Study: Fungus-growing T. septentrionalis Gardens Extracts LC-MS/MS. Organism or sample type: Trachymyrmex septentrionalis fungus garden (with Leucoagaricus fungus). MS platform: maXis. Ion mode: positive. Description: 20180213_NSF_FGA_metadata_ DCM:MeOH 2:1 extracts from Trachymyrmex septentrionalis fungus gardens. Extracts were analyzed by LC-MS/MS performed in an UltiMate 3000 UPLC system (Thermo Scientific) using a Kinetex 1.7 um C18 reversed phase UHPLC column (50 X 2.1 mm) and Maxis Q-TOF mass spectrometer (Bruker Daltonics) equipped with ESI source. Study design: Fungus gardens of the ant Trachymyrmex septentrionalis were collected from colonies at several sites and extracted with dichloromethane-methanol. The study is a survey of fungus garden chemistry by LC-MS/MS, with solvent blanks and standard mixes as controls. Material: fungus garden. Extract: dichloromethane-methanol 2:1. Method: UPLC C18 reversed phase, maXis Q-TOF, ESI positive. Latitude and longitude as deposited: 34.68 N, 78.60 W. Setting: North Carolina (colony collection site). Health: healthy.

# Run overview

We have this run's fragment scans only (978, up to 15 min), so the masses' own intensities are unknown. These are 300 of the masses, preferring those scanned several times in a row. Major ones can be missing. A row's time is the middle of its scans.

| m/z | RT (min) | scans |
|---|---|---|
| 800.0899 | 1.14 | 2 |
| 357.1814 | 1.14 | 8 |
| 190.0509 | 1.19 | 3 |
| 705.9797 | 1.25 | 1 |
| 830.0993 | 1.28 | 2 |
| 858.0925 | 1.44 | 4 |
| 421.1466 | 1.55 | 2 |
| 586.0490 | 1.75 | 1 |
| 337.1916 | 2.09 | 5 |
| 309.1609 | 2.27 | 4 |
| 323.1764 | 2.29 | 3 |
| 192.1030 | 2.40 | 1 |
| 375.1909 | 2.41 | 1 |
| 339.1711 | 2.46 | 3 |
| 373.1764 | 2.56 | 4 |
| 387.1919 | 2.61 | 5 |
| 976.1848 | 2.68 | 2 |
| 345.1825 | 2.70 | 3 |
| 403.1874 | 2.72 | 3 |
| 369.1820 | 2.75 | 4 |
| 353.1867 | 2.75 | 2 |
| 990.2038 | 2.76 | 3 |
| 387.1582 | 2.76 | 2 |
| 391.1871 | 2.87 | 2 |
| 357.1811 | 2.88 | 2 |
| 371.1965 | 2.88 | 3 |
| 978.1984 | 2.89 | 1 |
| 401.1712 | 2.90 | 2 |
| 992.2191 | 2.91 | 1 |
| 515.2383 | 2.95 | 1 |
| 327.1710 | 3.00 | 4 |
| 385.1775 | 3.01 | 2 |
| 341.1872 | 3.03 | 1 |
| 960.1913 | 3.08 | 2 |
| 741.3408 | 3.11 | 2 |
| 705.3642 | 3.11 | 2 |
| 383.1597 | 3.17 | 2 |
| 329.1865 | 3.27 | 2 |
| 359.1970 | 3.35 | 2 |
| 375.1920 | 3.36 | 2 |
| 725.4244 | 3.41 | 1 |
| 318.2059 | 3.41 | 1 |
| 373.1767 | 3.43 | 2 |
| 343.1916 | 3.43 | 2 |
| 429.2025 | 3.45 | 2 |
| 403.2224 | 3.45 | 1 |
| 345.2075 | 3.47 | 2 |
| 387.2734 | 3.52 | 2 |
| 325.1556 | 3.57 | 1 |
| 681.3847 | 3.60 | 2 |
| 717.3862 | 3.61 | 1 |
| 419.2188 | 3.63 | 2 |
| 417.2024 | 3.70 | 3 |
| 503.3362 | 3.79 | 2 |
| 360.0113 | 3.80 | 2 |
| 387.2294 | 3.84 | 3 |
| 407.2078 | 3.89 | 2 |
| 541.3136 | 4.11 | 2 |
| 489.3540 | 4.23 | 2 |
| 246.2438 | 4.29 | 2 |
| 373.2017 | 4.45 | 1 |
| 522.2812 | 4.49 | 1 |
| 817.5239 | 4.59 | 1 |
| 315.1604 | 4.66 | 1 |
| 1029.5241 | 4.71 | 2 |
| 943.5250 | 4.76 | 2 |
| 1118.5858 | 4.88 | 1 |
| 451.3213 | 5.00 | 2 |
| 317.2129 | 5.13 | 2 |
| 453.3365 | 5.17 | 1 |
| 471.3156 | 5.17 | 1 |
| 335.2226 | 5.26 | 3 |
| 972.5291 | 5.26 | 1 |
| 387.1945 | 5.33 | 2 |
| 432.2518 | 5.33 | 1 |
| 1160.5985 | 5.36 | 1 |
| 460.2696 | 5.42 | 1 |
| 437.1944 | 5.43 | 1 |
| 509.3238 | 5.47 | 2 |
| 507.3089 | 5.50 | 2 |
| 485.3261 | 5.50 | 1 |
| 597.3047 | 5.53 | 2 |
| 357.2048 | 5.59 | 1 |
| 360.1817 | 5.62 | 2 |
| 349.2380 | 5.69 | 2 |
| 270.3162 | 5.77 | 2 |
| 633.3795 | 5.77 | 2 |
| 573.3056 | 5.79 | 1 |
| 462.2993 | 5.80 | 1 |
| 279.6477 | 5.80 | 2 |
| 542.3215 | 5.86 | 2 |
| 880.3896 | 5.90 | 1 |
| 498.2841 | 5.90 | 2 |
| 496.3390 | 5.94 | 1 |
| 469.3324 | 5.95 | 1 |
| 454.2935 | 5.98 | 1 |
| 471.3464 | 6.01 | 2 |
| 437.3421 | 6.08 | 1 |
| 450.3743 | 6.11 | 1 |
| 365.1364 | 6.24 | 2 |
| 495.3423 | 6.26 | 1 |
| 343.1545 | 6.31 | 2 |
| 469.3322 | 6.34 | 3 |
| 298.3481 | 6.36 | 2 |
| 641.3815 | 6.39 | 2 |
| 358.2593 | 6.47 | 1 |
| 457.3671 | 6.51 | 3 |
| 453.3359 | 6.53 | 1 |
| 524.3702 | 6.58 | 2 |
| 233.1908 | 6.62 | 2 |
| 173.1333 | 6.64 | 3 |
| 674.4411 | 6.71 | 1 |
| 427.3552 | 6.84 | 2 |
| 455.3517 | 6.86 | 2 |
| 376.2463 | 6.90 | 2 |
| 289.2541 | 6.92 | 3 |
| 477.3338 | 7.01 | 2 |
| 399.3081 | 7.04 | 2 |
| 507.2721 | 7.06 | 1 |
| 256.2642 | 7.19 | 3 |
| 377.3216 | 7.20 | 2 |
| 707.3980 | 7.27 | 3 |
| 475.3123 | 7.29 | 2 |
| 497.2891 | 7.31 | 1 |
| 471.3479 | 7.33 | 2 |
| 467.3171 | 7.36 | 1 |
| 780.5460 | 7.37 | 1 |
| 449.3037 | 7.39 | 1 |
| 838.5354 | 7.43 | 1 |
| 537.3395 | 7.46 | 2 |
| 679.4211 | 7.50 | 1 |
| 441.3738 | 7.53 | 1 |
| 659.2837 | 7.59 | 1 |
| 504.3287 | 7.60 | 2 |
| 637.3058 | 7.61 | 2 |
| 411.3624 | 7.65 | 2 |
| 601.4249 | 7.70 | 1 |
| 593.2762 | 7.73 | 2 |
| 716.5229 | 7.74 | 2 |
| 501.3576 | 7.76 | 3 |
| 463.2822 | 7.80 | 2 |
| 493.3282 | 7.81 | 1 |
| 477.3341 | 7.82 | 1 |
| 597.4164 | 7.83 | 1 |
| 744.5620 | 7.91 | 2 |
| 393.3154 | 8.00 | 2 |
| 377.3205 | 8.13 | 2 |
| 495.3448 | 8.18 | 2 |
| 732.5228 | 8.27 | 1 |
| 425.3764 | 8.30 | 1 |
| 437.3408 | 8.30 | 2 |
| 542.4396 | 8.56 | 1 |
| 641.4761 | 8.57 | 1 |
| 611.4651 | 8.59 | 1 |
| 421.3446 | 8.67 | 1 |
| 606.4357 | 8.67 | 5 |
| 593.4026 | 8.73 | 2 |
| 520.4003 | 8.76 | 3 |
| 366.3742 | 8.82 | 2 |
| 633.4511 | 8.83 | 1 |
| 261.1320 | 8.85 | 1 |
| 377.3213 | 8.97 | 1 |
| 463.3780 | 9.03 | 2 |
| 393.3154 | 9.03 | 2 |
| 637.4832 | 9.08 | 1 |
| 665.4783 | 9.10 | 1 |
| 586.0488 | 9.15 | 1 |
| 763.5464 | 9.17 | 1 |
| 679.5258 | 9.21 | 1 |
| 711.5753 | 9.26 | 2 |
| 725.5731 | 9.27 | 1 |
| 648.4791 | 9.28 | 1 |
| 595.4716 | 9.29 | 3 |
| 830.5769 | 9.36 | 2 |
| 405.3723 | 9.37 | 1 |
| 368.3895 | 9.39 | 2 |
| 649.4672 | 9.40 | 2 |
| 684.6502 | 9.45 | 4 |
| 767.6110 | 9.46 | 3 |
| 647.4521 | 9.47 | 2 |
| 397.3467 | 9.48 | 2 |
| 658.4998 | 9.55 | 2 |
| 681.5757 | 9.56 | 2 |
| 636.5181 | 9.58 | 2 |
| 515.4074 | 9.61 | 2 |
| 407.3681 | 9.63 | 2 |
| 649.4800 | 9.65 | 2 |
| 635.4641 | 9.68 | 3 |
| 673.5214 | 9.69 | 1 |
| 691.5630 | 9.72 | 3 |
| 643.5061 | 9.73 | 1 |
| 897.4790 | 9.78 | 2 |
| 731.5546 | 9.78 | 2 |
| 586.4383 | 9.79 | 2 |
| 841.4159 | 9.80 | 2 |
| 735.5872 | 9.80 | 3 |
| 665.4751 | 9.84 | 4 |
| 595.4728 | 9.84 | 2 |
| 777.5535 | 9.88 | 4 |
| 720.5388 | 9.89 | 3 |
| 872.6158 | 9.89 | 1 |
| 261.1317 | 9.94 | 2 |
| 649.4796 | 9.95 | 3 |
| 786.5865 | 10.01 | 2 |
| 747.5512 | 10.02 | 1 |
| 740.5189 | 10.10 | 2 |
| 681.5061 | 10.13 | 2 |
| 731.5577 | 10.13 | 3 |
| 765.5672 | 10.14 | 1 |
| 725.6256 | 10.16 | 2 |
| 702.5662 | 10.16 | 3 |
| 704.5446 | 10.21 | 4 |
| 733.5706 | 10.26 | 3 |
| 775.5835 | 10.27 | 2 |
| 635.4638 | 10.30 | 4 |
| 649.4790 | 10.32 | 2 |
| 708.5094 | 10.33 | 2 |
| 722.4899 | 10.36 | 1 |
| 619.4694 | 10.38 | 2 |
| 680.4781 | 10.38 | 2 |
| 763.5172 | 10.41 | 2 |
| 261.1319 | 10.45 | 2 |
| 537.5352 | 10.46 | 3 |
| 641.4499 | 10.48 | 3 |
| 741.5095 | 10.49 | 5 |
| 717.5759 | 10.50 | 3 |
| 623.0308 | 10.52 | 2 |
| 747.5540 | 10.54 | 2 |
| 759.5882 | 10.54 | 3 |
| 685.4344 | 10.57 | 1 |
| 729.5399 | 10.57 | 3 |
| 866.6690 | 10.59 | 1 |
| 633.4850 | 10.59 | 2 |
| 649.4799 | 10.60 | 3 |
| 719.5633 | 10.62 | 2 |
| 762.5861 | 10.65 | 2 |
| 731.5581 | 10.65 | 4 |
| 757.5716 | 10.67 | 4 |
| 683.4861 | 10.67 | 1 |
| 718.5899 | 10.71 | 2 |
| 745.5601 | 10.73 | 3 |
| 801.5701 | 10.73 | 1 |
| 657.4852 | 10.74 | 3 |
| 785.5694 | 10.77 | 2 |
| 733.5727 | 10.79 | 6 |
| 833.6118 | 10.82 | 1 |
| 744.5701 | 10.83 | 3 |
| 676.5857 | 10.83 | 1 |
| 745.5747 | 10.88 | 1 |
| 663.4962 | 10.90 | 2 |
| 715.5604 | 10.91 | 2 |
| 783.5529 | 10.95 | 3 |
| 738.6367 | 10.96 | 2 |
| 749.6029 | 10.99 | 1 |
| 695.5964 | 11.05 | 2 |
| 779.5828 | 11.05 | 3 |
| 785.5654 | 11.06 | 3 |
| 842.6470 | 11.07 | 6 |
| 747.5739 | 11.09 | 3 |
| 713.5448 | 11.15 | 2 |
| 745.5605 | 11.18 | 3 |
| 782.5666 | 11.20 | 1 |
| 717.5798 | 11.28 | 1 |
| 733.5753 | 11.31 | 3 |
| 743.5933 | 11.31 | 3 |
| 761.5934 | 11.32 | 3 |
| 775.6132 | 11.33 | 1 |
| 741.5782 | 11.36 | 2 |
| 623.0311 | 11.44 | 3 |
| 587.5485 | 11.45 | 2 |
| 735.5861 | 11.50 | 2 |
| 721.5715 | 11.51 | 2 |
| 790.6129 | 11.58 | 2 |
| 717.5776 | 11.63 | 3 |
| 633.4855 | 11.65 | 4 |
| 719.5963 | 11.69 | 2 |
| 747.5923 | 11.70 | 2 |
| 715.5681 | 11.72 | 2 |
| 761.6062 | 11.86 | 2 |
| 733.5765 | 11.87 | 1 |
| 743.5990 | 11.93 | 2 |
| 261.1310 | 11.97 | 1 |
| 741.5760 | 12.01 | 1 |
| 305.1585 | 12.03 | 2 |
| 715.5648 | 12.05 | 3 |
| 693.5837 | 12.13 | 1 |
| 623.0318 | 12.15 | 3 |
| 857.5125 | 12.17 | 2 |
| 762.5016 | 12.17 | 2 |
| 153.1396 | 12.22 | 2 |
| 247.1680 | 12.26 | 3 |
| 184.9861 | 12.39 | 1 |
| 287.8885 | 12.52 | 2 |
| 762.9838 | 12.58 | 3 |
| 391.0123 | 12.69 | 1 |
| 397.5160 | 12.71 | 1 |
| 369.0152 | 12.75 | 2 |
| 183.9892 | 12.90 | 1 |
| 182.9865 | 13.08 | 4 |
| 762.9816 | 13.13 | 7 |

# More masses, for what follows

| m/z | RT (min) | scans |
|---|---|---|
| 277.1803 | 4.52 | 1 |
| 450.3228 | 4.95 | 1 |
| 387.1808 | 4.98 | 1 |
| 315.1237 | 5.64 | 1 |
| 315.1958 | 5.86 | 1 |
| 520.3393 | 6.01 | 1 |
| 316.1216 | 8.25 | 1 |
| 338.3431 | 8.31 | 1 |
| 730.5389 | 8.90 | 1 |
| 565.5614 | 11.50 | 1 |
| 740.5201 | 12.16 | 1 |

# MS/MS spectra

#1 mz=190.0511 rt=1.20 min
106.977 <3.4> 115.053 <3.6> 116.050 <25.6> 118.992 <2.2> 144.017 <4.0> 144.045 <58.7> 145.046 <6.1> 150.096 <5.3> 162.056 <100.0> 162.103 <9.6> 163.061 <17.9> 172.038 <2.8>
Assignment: [M+H]+ of C10H7NO3, probably Kynurenic acid, O=C(O)c1cc(=O)c2ccccc2[nH]1. (p = 0.78). Class: Quinolines and derivatives.
Chance of each structure for C10H7NO3 [M+H]+: Kynurenic acid, O=C(O)c1cc(=O)c2ccccc2[nH]1: 0.78 | 8-hydroxy-2-quinolinecarboxylic acid, O=C(O)c1ccc2cccc(O)c2n1: 0.05 | something else: 0.17
Fragment ions: 116.050 C8H6N+ (loss of C2H2O3) | 144.045 C9H6NO+ (loss of CH2O2) | 162.056 C9H8NO2+ (loss of CO)

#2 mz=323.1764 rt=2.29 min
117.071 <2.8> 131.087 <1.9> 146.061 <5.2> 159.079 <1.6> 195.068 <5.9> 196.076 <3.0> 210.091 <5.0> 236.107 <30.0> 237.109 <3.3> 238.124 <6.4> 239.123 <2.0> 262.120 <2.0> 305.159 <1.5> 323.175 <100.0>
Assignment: [M+H]+ of C20H22N2O2. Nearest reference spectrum Gelsemine, C=CC12CN(C)C3C4COC(CC41)C1(C(=O)Nc4ccccc41)C32; the fit is partial, so an isomer is as likely.
Fragment ions: 117.071 C9H9+ | 131.087 C10H11+ (loss of C10H12N2O2) | 146.061 C9H8NO+ (loss of C11H15NO) | 195.068 C13H9NO+• | 196.076 C13H10NO+ (loss of C7H13NO) | 210.091 C14H12NO+ (loss of C6H11NO) | 236.107 C16H14NO+ (loss of C4H9NO) | 238.124 C16H16NO+ (loss of C4H7NO) | 323.175 precursor

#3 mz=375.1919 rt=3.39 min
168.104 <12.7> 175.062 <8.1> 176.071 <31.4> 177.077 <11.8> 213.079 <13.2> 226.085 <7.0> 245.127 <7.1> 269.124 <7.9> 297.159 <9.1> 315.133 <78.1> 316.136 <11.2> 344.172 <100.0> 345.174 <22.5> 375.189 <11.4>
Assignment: [M+H]+ of C20H26N2O5; a weak lead is CCC1NC2CC3(C(=O)N(OC)c4cc(OC)ccc43)C3OCC2C1C3O or something close to it. (p = 0.58). Class: Gelsemium alkaloids.
Chance of each structure for C20H26N2O5 [M+H]+: CCC1NC2CC3(C(=O)N(OC)c4cc(OC)ccc43)C3OCC2C1C3O: 0.46 | something else: 0.54
Fragment ions: 176.071 C10H10NO2+ (loss of C10H17NO3) | 177.077 C10H11NO2+• | 213.079 C13H11NO2+• | 226.085 C14H12NO2+ (loss of C6H15NO3) | 245.127 C14H17N2O2+ (loss of C6H10O3) | 297.159 C18H21N2O2+ (loss of C2H6O3) | 315.133 C17H19N2O4+ (loss of C3H8O) | 344.172 C19H24N2O4+• | 375.189 precursor

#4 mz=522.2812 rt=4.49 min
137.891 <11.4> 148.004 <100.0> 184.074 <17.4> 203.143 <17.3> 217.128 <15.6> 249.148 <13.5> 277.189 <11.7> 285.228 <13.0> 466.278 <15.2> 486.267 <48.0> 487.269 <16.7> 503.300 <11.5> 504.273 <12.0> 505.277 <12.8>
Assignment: A weak lead: LPS 18:2, C24H44NO9P, [M+H]+. This spectrum alone may not be enough to confirm it. (p = 0.55).
Fragment ions: 184.074 C5H15NO4P+ | 203.143 C14H19O+ | 249.148 C15H21O3+ | 504.273 C24H43NO8P+ (loss of H2O) | 505.277 C24H44NO8P+•

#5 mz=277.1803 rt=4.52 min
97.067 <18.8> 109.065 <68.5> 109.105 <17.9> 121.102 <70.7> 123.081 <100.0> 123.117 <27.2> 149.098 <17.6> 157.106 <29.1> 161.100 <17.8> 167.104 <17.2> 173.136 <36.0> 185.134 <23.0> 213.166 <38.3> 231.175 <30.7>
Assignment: [M+H]+ of C17H24O3; best candidate, uncertain: 13-Keto-8(14)-Podocarpen-18-oic acid, CC1(C(=O)O)CCCC2(C)C3CCC(=O)C=C3CCC12. (p = 0.57).
Chance of each structure for C17H24O3 [M+H]+: 13-Keto-8(14)-Podocarpen-18-oic acid, CC1(C(=O)O)CCCC2(C)C3CCC(=O)C=C3CCC12: 0.57 | CC1(C(=O)O)CCC2C(CCC3=CC(=O)CCC32C)C1: 0.04 | CC(C)=C1CC(C)(C(=O)O)C23CCCC12CC(=O)CC3: 0.03 | something else: 0.36
Fragment ions: 109.065 C7H9O+ (loss of C10H16O2) | 121.102 C9H13+ (loss of C8H12O3) | 123.081 C8H11O+ (loss of C9H14O2) | 123.117 C9H15+ (loss of C8H10O3) | 185.134 C14H17+ (loss of C3H8O3) | 213.166 C16H21+ (loss of CH2O2 + H2O) | 231.175 C16H23O+ (loss of CH2O2)

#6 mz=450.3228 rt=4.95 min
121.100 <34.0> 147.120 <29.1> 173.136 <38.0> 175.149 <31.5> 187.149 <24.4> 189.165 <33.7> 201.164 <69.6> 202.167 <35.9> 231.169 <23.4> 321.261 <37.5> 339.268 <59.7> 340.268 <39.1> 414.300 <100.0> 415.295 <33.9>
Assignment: Likely glycodeoxycholic acid, CC(CCC(=O)NCC(=O)O)C1CCC2C3CCC4CC(O)CCC4(C)C3CC(O)C12C or a close isomer (C26H43NO5, [M+H]+).

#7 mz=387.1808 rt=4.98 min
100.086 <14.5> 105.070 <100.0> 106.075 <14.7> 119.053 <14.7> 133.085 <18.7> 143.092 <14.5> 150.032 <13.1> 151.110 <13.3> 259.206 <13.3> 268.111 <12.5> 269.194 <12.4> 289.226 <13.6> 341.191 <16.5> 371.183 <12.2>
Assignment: [M+H]+ of C22H26O6, probably Cc1ccc(C2OC3COC(c4ccc(C)cc4)OC3C(C(O)CO)O2)cc1.

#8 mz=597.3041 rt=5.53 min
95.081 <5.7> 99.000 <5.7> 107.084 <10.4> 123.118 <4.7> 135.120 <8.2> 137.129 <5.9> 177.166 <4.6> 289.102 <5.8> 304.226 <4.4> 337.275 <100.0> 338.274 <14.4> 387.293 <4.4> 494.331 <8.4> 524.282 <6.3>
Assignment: A weak lead: LPI 18:2, C27H49O12P, [M+H]+. (p = 0.65).
Fragment ions: 107.084 C8H11+ | 123.118 C9H15+ | 289.102 C23H13+ | 337.275 C21H37O3+

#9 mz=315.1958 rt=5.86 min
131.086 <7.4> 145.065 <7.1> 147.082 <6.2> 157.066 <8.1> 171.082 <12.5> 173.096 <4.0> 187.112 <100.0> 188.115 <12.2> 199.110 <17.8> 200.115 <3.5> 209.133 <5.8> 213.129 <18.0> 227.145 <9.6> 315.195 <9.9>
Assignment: [M+H]+, C20H26O3, CC(C)c1ccc2c(c1)C(=O)CC1C(C)(C(=O)O)CCCC21C, 1,4a-dimethyl-9-oxo-7-propan-2-yl-3,4,10,10a-tetrahydro-2H-phenanthrene-1-carboxylic acid [level 2].
Fragment ions: 131.086 C10H11+ (loss of C10H16O3) | 145.065 C10H9O+ (loss of C10H18O2) | 147.082 C10H11O+ (loss of C10H16O2) | 157.066 C11H9O+ (loss of C9H18O2) | 173.096 C12H13O+ (loss of C8H14O2) | 187.112 C13H15O+ (loss of C7H12O2) | 209.133 C16H17+ (loss of C4H10O3) | 213.129 C15H17O+ (loss of C5H10O2) | 227.145 C16H19O+ (loss of C4H8O2) | 315.195 precursor

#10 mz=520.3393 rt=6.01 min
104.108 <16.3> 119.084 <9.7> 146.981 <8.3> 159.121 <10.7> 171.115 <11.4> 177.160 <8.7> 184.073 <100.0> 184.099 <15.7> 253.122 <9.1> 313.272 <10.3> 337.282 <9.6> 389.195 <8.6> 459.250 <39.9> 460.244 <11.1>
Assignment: A weak lead: LPC 18:2, C26H50NO7P, [M+H]+. (p = 0.58).
Fragment ions: 104.108 C5H14NO+ | 184.073 C5H15NO4P+ | 313.272 C19H37O3+

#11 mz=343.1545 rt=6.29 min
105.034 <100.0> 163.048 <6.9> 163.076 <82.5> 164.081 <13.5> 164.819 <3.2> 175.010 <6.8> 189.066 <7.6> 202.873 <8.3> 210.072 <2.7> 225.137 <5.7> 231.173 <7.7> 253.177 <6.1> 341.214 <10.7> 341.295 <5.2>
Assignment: [M+H]+ of C20H22O5; best candidate, uncertain: Di(propylene glycol) dibenzoate, CC(COCC(C)OC(=O)c1ccccc1)OC(=O)c1ccccc1. (p = 0.56). Class: Benzene and substituted derivatives.
Chance of each structure for C20H22O5 [M+H]+: Di(propylene glycol) dibenzoate, CC(COCC(C)OC(=O)c1ccccc1)OC(=O)c1ccccc1: 0.56 | 2-(2-benzoyloxypropoxy)propyl benzoate, CC(COC(=O)c1ccccc1)OCC(C)OC(=O)c1ccccc1: 0.16 | 3-(3-benzoyloxypropoxy)propyl benzoate, O=C(OCCCOCCCOC(=O)c1ccccc1)c1ccccc1: 0.14 | 3-(2-benzoyloxypropoxy)propyl benzoate, CC(COCCCOC(=O)c1ccccc1)OC(=O)c1ccccc1: 0.05 | something else: 0.09
Fragment ions: 105.034 C7H5O+ | 163.076 C10H11O2+ (loss of C10H12O3)

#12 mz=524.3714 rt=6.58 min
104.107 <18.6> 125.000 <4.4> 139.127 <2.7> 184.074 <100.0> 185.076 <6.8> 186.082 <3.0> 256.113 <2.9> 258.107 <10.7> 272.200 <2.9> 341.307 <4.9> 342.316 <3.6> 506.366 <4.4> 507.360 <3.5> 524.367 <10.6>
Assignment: Lipid: LPC 18:0 (C26H54NO7P, [M+H]+). The spectrum gives chain length, not branching or attachment site.
Fragment ions: 104.107 C5H14NO+ | 125.000 C2H6O4P+ | 184.074 C5H15NO4P+ | 341.307 C21H41O3+ (loss of C5H14NO4P) | 524.367 precursor

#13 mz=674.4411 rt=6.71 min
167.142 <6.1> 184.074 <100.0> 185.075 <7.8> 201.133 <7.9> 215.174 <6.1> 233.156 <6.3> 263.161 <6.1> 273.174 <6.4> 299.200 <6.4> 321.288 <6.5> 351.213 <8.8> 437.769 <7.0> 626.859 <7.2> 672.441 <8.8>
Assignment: A weak lead: PS 29:1, C35H66NO10P, [M+H-H2O]+. (p = 0.58).
Fragment ions: 184.074 C5H15NO4P+ | 351.213 C27H27+

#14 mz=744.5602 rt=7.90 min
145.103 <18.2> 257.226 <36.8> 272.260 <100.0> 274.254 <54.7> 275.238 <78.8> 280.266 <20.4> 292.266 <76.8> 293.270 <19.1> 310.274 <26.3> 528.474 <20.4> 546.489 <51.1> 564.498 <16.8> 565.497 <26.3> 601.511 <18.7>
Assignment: Likely the lipid HexCer 35:2;O4 (C41H77NO10, [M+H]+). (p = 0.88).
Fragment ions: 145.103 C11H13+ | 257.226 C19H29+ | 272.260 C16H34NO2+ | 274.254 C19H32N+ | 275.238 C19H31O+ | 292.266 C19H34NO+ | 310.274 C19H36NO2+ | 546.489 C35H64NO3+ (loss of C6H14O7) | 564.498 C35H66NO4+ (loss of C6H12O6) | 565.497 C39H65O2+ | 601.511 C38H67NO4+•

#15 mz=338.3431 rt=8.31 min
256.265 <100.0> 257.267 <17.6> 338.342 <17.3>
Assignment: [M+H]+ of C22H43NO; a weak lead is N-cyclohexylhexadecanamide, CCCCCCCCCCCCCCCC(=O)NC1CCCCC1 or something close to it. (p = 0.66).
Fragment ions: 256.265 C16H34NO+ (loss of C6H10) | 338.342 precursor

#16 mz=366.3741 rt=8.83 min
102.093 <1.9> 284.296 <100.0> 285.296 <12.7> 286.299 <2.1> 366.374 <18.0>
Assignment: Likely N-cyclohexyloctadecanamide, CCCCCCCCCCCCCCCCCC(=O)NC1CCCCC1 or a close isomer (C24H47NO, [M+H]+). (p = 0.78). Class: Fatty Acyls.
Fragment ions: 284.296 C18H38NO+ (loss of C6H10) | 366.374 precursor

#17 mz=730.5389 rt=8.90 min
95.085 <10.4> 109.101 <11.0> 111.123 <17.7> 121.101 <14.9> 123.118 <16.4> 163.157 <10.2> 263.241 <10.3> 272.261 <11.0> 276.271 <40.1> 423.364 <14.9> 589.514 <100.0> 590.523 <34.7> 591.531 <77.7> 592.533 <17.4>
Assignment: PE 35:2, C40H76NO8P, [M+H]+; phosphatidylethanolamine by its class-specific fragments. Sum composition; the individual chains are not resolved.
Fragment ions: 95.085 C7H11+ | 109.101 C8H13+ | 121.101 C9H13+ | 123.118 C9H15+ | 272.261 C16H34NO2+ | 276.271 C19H34N+

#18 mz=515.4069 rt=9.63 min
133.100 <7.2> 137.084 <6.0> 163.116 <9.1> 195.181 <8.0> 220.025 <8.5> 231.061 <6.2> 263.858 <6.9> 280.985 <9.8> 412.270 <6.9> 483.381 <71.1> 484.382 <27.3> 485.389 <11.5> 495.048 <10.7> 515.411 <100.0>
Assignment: [M+Na]+ of C31H56O4, probably COC(C)(C)CCCC(C)(O)C1CCC2(C)C1C(O)CC1C3(C)CCC(O)C(C)(C)C3CCC12C.

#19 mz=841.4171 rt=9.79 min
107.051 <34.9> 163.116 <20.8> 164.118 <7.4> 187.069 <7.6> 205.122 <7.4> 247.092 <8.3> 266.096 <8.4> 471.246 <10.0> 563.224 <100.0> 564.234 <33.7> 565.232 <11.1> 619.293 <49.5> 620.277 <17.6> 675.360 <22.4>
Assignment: [M+H]+ of C49H60O12; best candidate, uncertain: CC(C)(C)c1cc(CCC(=O)OCC(COC(=O)CCc2ccc(O)cc2)(COC(=O)CCc2ccc(O)cc2)COC(=O)CCc2ccc(O)cc2)cc(C(C)(C)C)c1O. (p = 0.59). Class: Carboxylic acids and derivatives.
Chance of each structure for C49H60O12 [M+H]+: CC(C)(C)c1cc(CCC(=O)OCC(COC(=O)CCc2ccc(O)cc2)(COC(=O)CCc2ccc(O)cc2)COC(=O)CCc2ccc(O)cc2)cc(C(C)(C)C)c1O: 0.59 | something else: 0.41
Fragment ions: 205.122 C13H17O2+ | 471.246 C20H39O12+ | 563.224 C32H35O9+ | 564.234 C32H36O9+• | 565.232 C28H37O12+ | 619.293 C36H43O9+ | 620.277 C39H40O7+•

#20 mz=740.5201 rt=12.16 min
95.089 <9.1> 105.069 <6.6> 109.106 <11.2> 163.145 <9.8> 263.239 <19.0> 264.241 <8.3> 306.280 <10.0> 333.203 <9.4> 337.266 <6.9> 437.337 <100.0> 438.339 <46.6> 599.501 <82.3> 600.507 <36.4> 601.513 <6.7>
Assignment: phosphatidylethanolamine; PE 36:4; C41H74NO8P; [M+H]+. Sum composition; the individual chains are not resolved.
Fragment ions: 105.069 C8H9+ | 263.239 C18H31O+ | 306.280 C20H36NO+ | 437.337 C23H50O5P+ | 599.501 C39H67O4+ (loss of C2H8NO4P)

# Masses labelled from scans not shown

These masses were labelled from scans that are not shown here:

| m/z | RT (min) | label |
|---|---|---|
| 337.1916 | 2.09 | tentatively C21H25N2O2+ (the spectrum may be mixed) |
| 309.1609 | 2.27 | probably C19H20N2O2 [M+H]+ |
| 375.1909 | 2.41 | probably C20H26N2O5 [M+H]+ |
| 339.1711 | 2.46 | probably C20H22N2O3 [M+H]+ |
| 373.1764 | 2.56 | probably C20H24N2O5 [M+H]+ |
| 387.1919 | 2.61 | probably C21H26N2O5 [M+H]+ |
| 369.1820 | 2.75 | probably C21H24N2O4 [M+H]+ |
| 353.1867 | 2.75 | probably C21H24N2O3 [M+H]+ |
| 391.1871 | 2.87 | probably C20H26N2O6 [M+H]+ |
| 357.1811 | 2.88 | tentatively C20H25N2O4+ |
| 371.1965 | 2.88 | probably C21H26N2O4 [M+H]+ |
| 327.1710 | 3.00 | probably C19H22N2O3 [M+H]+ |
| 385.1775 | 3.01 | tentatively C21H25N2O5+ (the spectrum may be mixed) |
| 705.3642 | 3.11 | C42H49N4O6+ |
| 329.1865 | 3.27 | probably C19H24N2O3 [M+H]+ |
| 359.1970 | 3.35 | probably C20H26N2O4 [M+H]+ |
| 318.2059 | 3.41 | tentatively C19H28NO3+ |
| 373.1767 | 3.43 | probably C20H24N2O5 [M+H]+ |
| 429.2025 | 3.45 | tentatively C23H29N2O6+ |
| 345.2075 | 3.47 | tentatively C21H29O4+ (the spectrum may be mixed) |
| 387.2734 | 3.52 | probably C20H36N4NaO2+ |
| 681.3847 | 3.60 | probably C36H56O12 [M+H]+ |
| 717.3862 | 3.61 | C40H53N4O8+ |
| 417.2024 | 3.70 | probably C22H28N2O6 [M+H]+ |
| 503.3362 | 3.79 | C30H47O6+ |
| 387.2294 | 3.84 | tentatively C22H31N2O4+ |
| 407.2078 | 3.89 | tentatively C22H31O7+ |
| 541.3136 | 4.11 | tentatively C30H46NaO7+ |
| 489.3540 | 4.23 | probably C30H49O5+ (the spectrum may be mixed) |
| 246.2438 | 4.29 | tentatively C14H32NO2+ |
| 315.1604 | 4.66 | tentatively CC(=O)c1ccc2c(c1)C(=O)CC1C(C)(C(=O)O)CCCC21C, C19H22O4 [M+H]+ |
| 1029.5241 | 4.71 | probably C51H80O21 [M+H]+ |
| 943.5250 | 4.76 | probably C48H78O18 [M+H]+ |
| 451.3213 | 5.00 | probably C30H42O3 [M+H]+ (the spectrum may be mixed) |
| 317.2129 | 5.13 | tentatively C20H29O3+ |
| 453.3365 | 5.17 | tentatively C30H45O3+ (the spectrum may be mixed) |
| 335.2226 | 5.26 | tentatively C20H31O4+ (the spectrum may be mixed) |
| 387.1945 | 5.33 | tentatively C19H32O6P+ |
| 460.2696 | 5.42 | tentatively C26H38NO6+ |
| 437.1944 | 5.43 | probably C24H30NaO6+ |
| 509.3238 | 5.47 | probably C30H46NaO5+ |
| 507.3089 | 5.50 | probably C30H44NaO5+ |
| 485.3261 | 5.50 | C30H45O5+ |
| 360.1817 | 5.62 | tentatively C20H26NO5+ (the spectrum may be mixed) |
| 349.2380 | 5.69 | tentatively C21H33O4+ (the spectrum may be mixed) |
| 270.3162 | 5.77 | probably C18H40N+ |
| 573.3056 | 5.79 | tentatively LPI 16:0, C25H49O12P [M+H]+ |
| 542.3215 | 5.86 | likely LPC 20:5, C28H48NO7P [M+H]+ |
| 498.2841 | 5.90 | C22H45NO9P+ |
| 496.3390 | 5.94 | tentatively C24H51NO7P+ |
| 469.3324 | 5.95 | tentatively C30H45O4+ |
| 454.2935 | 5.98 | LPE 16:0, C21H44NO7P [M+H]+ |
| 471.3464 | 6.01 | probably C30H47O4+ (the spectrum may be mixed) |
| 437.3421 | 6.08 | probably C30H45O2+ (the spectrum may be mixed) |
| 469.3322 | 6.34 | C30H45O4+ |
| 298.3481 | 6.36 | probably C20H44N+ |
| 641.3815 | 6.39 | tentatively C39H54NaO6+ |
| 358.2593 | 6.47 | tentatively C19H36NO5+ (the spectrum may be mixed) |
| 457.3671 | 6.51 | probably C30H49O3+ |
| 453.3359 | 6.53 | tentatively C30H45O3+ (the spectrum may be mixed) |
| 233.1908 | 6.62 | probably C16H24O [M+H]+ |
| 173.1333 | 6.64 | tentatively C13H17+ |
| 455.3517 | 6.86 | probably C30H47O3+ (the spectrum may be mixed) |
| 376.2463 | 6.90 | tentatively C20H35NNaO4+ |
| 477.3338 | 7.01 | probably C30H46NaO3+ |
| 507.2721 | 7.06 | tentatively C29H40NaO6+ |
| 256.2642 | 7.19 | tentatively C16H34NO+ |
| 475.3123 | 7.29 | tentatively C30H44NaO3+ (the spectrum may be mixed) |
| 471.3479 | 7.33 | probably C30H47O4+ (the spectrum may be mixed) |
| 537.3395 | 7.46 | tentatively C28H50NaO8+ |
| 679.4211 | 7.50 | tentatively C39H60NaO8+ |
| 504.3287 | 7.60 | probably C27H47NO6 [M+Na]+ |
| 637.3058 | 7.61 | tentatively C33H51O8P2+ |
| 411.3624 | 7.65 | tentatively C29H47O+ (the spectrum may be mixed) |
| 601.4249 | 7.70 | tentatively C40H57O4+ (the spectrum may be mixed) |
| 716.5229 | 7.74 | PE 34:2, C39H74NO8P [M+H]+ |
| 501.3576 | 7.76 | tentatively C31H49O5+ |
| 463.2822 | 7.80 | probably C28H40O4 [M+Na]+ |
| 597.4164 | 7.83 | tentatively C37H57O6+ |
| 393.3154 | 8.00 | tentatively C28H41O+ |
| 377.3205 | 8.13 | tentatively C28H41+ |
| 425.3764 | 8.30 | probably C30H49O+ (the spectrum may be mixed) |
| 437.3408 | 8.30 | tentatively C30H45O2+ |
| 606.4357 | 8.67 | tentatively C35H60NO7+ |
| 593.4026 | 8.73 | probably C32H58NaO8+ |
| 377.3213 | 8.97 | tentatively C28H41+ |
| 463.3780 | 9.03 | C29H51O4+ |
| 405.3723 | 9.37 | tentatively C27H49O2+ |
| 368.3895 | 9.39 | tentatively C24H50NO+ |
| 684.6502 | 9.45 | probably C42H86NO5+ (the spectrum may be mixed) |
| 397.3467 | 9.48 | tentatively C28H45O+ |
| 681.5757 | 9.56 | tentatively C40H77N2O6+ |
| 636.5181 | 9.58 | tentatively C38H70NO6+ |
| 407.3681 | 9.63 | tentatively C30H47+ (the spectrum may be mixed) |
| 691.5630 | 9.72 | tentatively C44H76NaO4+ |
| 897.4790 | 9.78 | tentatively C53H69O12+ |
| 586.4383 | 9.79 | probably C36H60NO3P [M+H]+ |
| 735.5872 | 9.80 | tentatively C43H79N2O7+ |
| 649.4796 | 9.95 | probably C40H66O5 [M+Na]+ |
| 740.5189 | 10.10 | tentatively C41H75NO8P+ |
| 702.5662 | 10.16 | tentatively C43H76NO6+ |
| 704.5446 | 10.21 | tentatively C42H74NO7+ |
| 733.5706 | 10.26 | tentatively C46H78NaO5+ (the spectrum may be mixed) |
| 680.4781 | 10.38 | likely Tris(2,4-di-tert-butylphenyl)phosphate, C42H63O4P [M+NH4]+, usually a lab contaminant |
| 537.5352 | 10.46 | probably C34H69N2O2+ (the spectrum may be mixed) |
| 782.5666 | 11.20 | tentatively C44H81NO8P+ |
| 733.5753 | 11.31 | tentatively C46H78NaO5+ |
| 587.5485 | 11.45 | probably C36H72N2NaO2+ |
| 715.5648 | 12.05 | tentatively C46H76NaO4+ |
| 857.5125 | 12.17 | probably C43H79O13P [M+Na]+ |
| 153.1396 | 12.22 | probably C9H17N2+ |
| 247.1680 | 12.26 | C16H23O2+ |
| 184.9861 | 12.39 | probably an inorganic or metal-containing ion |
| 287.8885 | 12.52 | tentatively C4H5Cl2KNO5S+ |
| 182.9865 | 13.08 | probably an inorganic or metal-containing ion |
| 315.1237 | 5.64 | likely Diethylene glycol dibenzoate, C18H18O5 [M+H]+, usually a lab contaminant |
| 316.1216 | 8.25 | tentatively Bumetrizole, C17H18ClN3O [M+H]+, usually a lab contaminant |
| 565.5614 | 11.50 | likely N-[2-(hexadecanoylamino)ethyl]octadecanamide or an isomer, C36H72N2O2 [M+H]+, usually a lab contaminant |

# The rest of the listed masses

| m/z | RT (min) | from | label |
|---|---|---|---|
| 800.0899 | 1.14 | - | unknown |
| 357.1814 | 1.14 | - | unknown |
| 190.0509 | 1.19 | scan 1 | likely Kynurenic acid, C10H7NO3 [M+H]+ |
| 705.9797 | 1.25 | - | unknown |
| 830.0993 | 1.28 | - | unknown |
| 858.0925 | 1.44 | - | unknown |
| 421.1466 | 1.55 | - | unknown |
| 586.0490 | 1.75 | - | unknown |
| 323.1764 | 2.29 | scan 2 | tentatively Gelsemine or an isomer, C20H22N2O2 [M+H]+ |
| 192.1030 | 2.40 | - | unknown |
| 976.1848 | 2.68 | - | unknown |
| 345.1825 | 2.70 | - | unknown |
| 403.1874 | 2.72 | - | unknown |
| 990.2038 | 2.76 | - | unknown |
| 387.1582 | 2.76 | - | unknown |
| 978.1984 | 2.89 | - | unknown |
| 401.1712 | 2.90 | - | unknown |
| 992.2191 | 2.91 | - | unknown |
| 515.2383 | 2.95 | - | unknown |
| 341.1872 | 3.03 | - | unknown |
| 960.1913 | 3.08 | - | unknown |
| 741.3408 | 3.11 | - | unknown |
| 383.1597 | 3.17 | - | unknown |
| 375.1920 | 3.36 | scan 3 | tentatively CCC1NC2CC3(C(=O)N(OC)c4cc(OC)ccc43)C3OCC2C1C3O or an isomer, C20H26N2O5 [M+H]+ |
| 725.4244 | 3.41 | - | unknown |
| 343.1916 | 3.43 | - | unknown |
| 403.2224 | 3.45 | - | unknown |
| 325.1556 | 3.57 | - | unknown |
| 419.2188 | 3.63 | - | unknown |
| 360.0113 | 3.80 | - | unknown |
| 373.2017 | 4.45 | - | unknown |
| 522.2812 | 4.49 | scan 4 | tentatively LPS 18:2, C24H44NO9P [M+H]+ |
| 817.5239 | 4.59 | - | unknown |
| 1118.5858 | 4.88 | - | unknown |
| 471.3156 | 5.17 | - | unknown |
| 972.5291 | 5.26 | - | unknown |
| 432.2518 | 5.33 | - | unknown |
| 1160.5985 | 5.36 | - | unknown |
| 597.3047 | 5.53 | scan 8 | tentatively LPI 18:2, C27H49O12P [M+H]+ |
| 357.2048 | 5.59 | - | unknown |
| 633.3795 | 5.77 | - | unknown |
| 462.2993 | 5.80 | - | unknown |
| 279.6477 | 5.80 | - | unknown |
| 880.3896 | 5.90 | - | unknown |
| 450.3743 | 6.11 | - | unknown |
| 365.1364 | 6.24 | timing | probably [M+Na]+ of the molecule that gives 343.1545 (tentatively Di(propylene glycol) dibenzoate), usually a lab contaminant |
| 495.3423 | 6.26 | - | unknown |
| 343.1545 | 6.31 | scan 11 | tentatively Di(propylene glycol) dibenzoate, C20H22O5 [M+H]+, usually a lab contaminant |
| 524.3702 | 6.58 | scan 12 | LPC 18:0, C26H54NO7P [M+H]+ |
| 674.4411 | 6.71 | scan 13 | tentatively PS 29:1, C35H66NO10P [M+H-H2O]+ |
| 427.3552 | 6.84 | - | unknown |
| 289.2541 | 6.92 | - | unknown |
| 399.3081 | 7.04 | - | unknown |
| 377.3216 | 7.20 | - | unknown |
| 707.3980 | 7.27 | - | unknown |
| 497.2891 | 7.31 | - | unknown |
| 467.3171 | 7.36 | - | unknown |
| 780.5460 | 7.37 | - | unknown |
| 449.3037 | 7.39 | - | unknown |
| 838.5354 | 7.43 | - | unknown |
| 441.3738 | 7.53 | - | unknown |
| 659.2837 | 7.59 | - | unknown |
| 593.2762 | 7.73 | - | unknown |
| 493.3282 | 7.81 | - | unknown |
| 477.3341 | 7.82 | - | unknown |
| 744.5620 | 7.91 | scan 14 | likely HexCer 35:2;O4, C41H77NO10 [M+H]+ |
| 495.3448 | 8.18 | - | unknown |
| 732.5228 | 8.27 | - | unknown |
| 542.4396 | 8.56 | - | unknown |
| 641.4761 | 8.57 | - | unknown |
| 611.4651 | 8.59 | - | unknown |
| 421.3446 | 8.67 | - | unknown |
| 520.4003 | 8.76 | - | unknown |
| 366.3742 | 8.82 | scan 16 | likely N-cyclohexyloctadecanamide or an isomer, C24H47NO [M+H]+, usually a lab contaminant |
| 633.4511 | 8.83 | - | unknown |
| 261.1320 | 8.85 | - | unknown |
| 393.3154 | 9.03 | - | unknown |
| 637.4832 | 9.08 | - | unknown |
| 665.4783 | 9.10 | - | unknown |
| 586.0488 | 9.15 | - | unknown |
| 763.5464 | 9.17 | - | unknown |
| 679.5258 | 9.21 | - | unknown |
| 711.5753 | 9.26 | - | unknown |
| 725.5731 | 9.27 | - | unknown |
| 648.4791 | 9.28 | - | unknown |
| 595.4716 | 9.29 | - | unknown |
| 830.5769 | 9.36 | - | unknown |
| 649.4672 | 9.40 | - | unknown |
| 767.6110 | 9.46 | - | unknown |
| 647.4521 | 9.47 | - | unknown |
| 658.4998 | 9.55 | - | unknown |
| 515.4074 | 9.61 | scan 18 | likely COC(C)(C)CCCC(C)(O)C1CCC2(C)C1C(O)CC1C3(C)CCC(O)C(C)(C)C3CCC12C, C31H56O4 [M+Na]+ |
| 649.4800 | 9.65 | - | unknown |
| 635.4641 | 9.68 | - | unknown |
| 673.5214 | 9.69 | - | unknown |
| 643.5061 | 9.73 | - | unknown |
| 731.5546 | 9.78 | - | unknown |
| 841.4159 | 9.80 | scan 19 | tentatively CC(C)(C)c1cc(CCC(=O)OCC(COC(=O)CCc2ccc(O)cc2)(COC(=O)CCc2ccc(O)cc2)COC(=O)CCc2ccc(O)cc2)cc(C(C)(C)C)c1O, C49H60O12 [M+H]+, usually a lab contaminant |
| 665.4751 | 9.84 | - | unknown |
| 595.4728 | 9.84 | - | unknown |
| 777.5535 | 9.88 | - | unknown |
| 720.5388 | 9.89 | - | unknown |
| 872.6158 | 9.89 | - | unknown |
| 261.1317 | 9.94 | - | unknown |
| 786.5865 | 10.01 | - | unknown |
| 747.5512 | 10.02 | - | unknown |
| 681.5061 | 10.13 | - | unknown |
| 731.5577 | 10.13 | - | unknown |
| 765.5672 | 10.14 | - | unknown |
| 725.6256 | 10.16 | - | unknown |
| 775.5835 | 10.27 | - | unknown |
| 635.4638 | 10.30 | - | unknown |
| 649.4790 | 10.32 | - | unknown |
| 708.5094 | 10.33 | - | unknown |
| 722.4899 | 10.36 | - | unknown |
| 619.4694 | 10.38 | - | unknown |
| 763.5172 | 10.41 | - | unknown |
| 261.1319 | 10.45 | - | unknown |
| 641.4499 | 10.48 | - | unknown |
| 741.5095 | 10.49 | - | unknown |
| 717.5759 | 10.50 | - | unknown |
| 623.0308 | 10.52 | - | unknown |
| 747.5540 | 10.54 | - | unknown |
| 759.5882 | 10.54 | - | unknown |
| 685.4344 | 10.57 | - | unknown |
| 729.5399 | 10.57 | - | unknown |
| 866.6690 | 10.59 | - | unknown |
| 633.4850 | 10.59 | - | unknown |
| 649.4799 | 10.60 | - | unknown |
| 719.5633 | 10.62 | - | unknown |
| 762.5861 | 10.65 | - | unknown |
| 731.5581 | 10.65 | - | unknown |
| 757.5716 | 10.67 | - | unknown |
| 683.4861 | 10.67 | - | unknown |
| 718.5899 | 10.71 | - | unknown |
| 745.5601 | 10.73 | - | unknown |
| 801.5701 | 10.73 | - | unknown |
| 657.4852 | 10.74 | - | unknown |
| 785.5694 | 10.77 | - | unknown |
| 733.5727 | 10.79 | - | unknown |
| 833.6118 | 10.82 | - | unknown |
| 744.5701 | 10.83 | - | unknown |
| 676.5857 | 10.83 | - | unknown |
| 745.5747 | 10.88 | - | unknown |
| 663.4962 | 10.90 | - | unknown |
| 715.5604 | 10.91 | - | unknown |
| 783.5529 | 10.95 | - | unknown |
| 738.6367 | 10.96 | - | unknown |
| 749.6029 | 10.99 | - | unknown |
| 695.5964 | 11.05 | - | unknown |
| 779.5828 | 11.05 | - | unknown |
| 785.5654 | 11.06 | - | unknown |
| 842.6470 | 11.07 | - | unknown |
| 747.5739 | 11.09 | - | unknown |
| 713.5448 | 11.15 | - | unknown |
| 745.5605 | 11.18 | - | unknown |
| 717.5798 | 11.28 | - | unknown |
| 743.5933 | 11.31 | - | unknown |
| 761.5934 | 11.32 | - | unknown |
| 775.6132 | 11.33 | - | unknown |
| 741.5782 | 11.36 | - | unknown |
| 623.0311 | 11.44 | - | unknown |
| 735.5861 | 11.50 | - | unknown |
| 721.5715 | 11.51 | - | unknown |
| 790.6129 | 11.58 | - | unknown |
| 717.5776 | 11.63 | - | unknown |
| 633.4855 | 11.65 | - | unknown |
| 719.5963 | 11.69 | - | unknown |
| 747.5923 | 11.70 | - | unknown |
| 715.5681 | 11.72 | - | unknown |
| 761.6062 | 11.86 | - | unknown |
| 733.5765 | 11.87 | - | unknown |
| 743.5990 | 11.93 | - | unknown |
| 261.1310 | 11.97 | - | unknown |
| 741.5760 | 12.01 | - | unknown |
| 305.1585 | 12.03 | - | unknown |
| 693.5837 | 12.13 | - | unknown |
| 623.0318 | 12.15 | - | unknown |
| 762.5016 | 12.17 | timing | probably [M+Na]+ of the molecule that gives 740.5201 (PE 36:4) |
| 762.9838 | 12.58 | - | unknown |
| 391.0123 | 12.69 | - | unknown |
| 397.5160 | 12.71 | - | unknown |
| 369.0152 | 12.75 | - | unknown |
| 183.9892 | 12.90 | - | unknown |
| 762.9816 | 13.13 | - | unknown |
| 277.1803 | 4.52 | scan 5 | tentatively 13-Keto-8(14)-Podocarpen-18-oic acid, C17H24O3 [M+H]+ |
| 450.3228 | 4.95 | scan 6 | likely glycodeoxycholic acid or an isomer, C26H43NO5 [M+H]+ |
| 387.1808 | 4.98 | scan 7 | likely Cc1ccc(C2OC3COC(c4ccc(C)cc4)OC3C(C(O)CO)O2)cc1, C22H26O6 [M+H]+ |
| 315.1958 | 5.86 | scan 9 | putatively 1,4a-dimethyl-9-oxo-7-propan-2-yl-3,4,10,10a-tetrahydro-2H-phenanthrene-1-carboxylic acid, C20H26O3 [M+H]+ |
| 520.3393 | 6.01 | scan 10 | tentatively LPC 18:2, C26H50NO7P [M+H]+ |
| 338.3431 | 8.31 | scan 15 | tentatively N-cyclohexylhexadecanamide or an isomer, C22H43NO [M+H]+, usually a lab contaminant |
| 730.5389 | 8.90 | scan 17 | PE 35:2, C40H76NO8P [M+H]+ |
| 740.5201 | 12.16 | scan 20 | PE 36:4, C41H74NO8P [M+H]+ |

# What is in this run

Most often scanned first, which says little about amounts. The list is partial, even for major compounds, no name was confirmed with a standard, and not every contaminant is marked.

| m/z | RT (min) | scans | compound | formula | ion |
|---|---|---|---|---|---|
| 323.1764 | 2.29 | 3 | tentatively Gelsemine or an isomer | C20H22N2O2 | [M+H]+ |
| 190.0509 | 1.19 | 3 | likely Kynurenic acid | C10H7NO3 | [M+H]+ |
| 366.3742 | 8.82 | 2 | likely N-cyclohexyloctadecanamide or an isomer, usually a lab contaminant | C24H47NO | [M+H]+ |
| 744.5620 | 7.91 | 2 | likely HexCer 35:2;O4 | C41H77NO10 | [M+H]+ |
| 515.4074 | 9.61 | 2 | likely COC(C)(C)CCCC(C)(O)C1CCC2(C)C1C(O)CC1C3(C)CCC(O)C(C)(C)C3CCC12C | C31H56O4 | [M+Na]+ |
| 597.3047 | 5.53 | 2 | tentatively LPI 18:2 | C27H49O12P | [M+H]+ |
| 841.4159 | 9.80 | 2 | tentatively CC(C)(C)c1cc(CCC(=O)OCC(COC(=O)CCc2ccc(O)cc2)(COC(=O)CCc2ccc(O)cc2)COC(=O)CCc2ccc(O)cc2)cc(C(C)(C)C)c1O, usually a lab contaminant | C49H60O12 | [M+H]+ |
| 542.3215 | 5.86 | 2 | likely LPC 20:5 | C28H48NO7P | [M+H]+ |
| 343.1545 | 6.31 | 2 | tentatively Di(propylene glycol) dibenzoate, usually a lab contaminant | C20H22O5 | [M+H]+ |
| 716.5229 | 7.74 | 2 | PE 34:2 | C39H74NO8P | [M+H]+ |
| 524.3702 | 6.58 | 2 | LPC 18:0 | C26H54NO7P | [M+H]+ |
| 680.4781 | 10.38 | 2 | likely Tris(2,4-di-tert-butylphenyl)phosphate, usually a lab contaminant | C42H63O4P | [M+NH4]+ |
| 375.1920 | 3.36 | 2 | tentatively CCC1NC2CC3(C(=O)N(OC)c4cc(OC)ccc43)C3OCC2C1C3O or an isomer | C20H26N2O5 | [M+H]+ |
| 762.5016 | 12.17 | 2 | PE 36:4 | C41H74NO8P | probably [M+Na]+ |
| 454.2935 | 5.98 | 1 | LPE 16:0 | C21H44NO7P | [M+H]+ |
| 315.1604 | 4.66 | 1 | tentatively CC(=O)c1ccc2c(c1)C(=O)CC1C(C)(C(=O)O)CCCC21C | C19H22O4 | [M+H]+ |
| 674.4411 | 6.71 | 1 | tentatively PS 29:1 | C35H66NO10P | [M+H-H2O]+ |
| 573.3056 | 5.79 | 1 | tentatively LPI 16:0 | C25H49O12P | [M+H]+ |
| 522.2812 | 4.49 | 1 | tentatively LPS 18:2 | C24H44NO9P | [M+H]+ |
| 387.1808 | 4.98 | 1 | likely Cc1ccc(C2OC3COC(c4ccc(C)cc4)OC3C(C(O)CO)O2)cc1 | C22H26O6 | [M+H]+ |
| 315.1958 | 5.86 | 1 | putatively 1,4a-dimethyl-9-oxo-7-propan-2-yl-3,4,10,10a-tetrahydro-2H-phenanthrene-1-carboxylic acid | C20H26O3 | [M+H]+ |
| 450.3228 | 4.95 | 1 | likely glycodeoxycholic acid or an isomer | C26H43NO5 | [M+H]+ |
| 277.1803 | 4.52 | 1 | tentatively 13-Keto-8(14)-Podocarpen-18-oic acid | C17H24O3 | [M+H]+ |
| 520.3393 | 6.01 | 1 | tentatively LPC 18:2 | C26H50NO7P | [M+H]+ |
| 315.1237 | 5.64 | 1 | likely Diethylene glycol dibenzoate, usually a lab contaminant | C18H18O5 | [M+H]+ |
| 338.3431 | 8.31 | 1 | tentatively N-cyclohexylhexadecanamide or an isomer, usually a lab contaminant | C22H43NO | [M+H]+ |
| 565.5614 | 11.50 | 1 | likely N-[2-(hexadecanoylamino)ethyl]octadecanamide or an isomer, usually a lab contaminant | C36H72N2O2 | [M+H]+ |
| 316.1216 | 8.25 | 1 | tentatively Bumetrizole, usually a lab contaminant | C17H18ClN3O | [M+H]+ |
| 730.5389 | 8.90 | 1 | PE 35:2 | C40H76NO8P | [M+H]+ |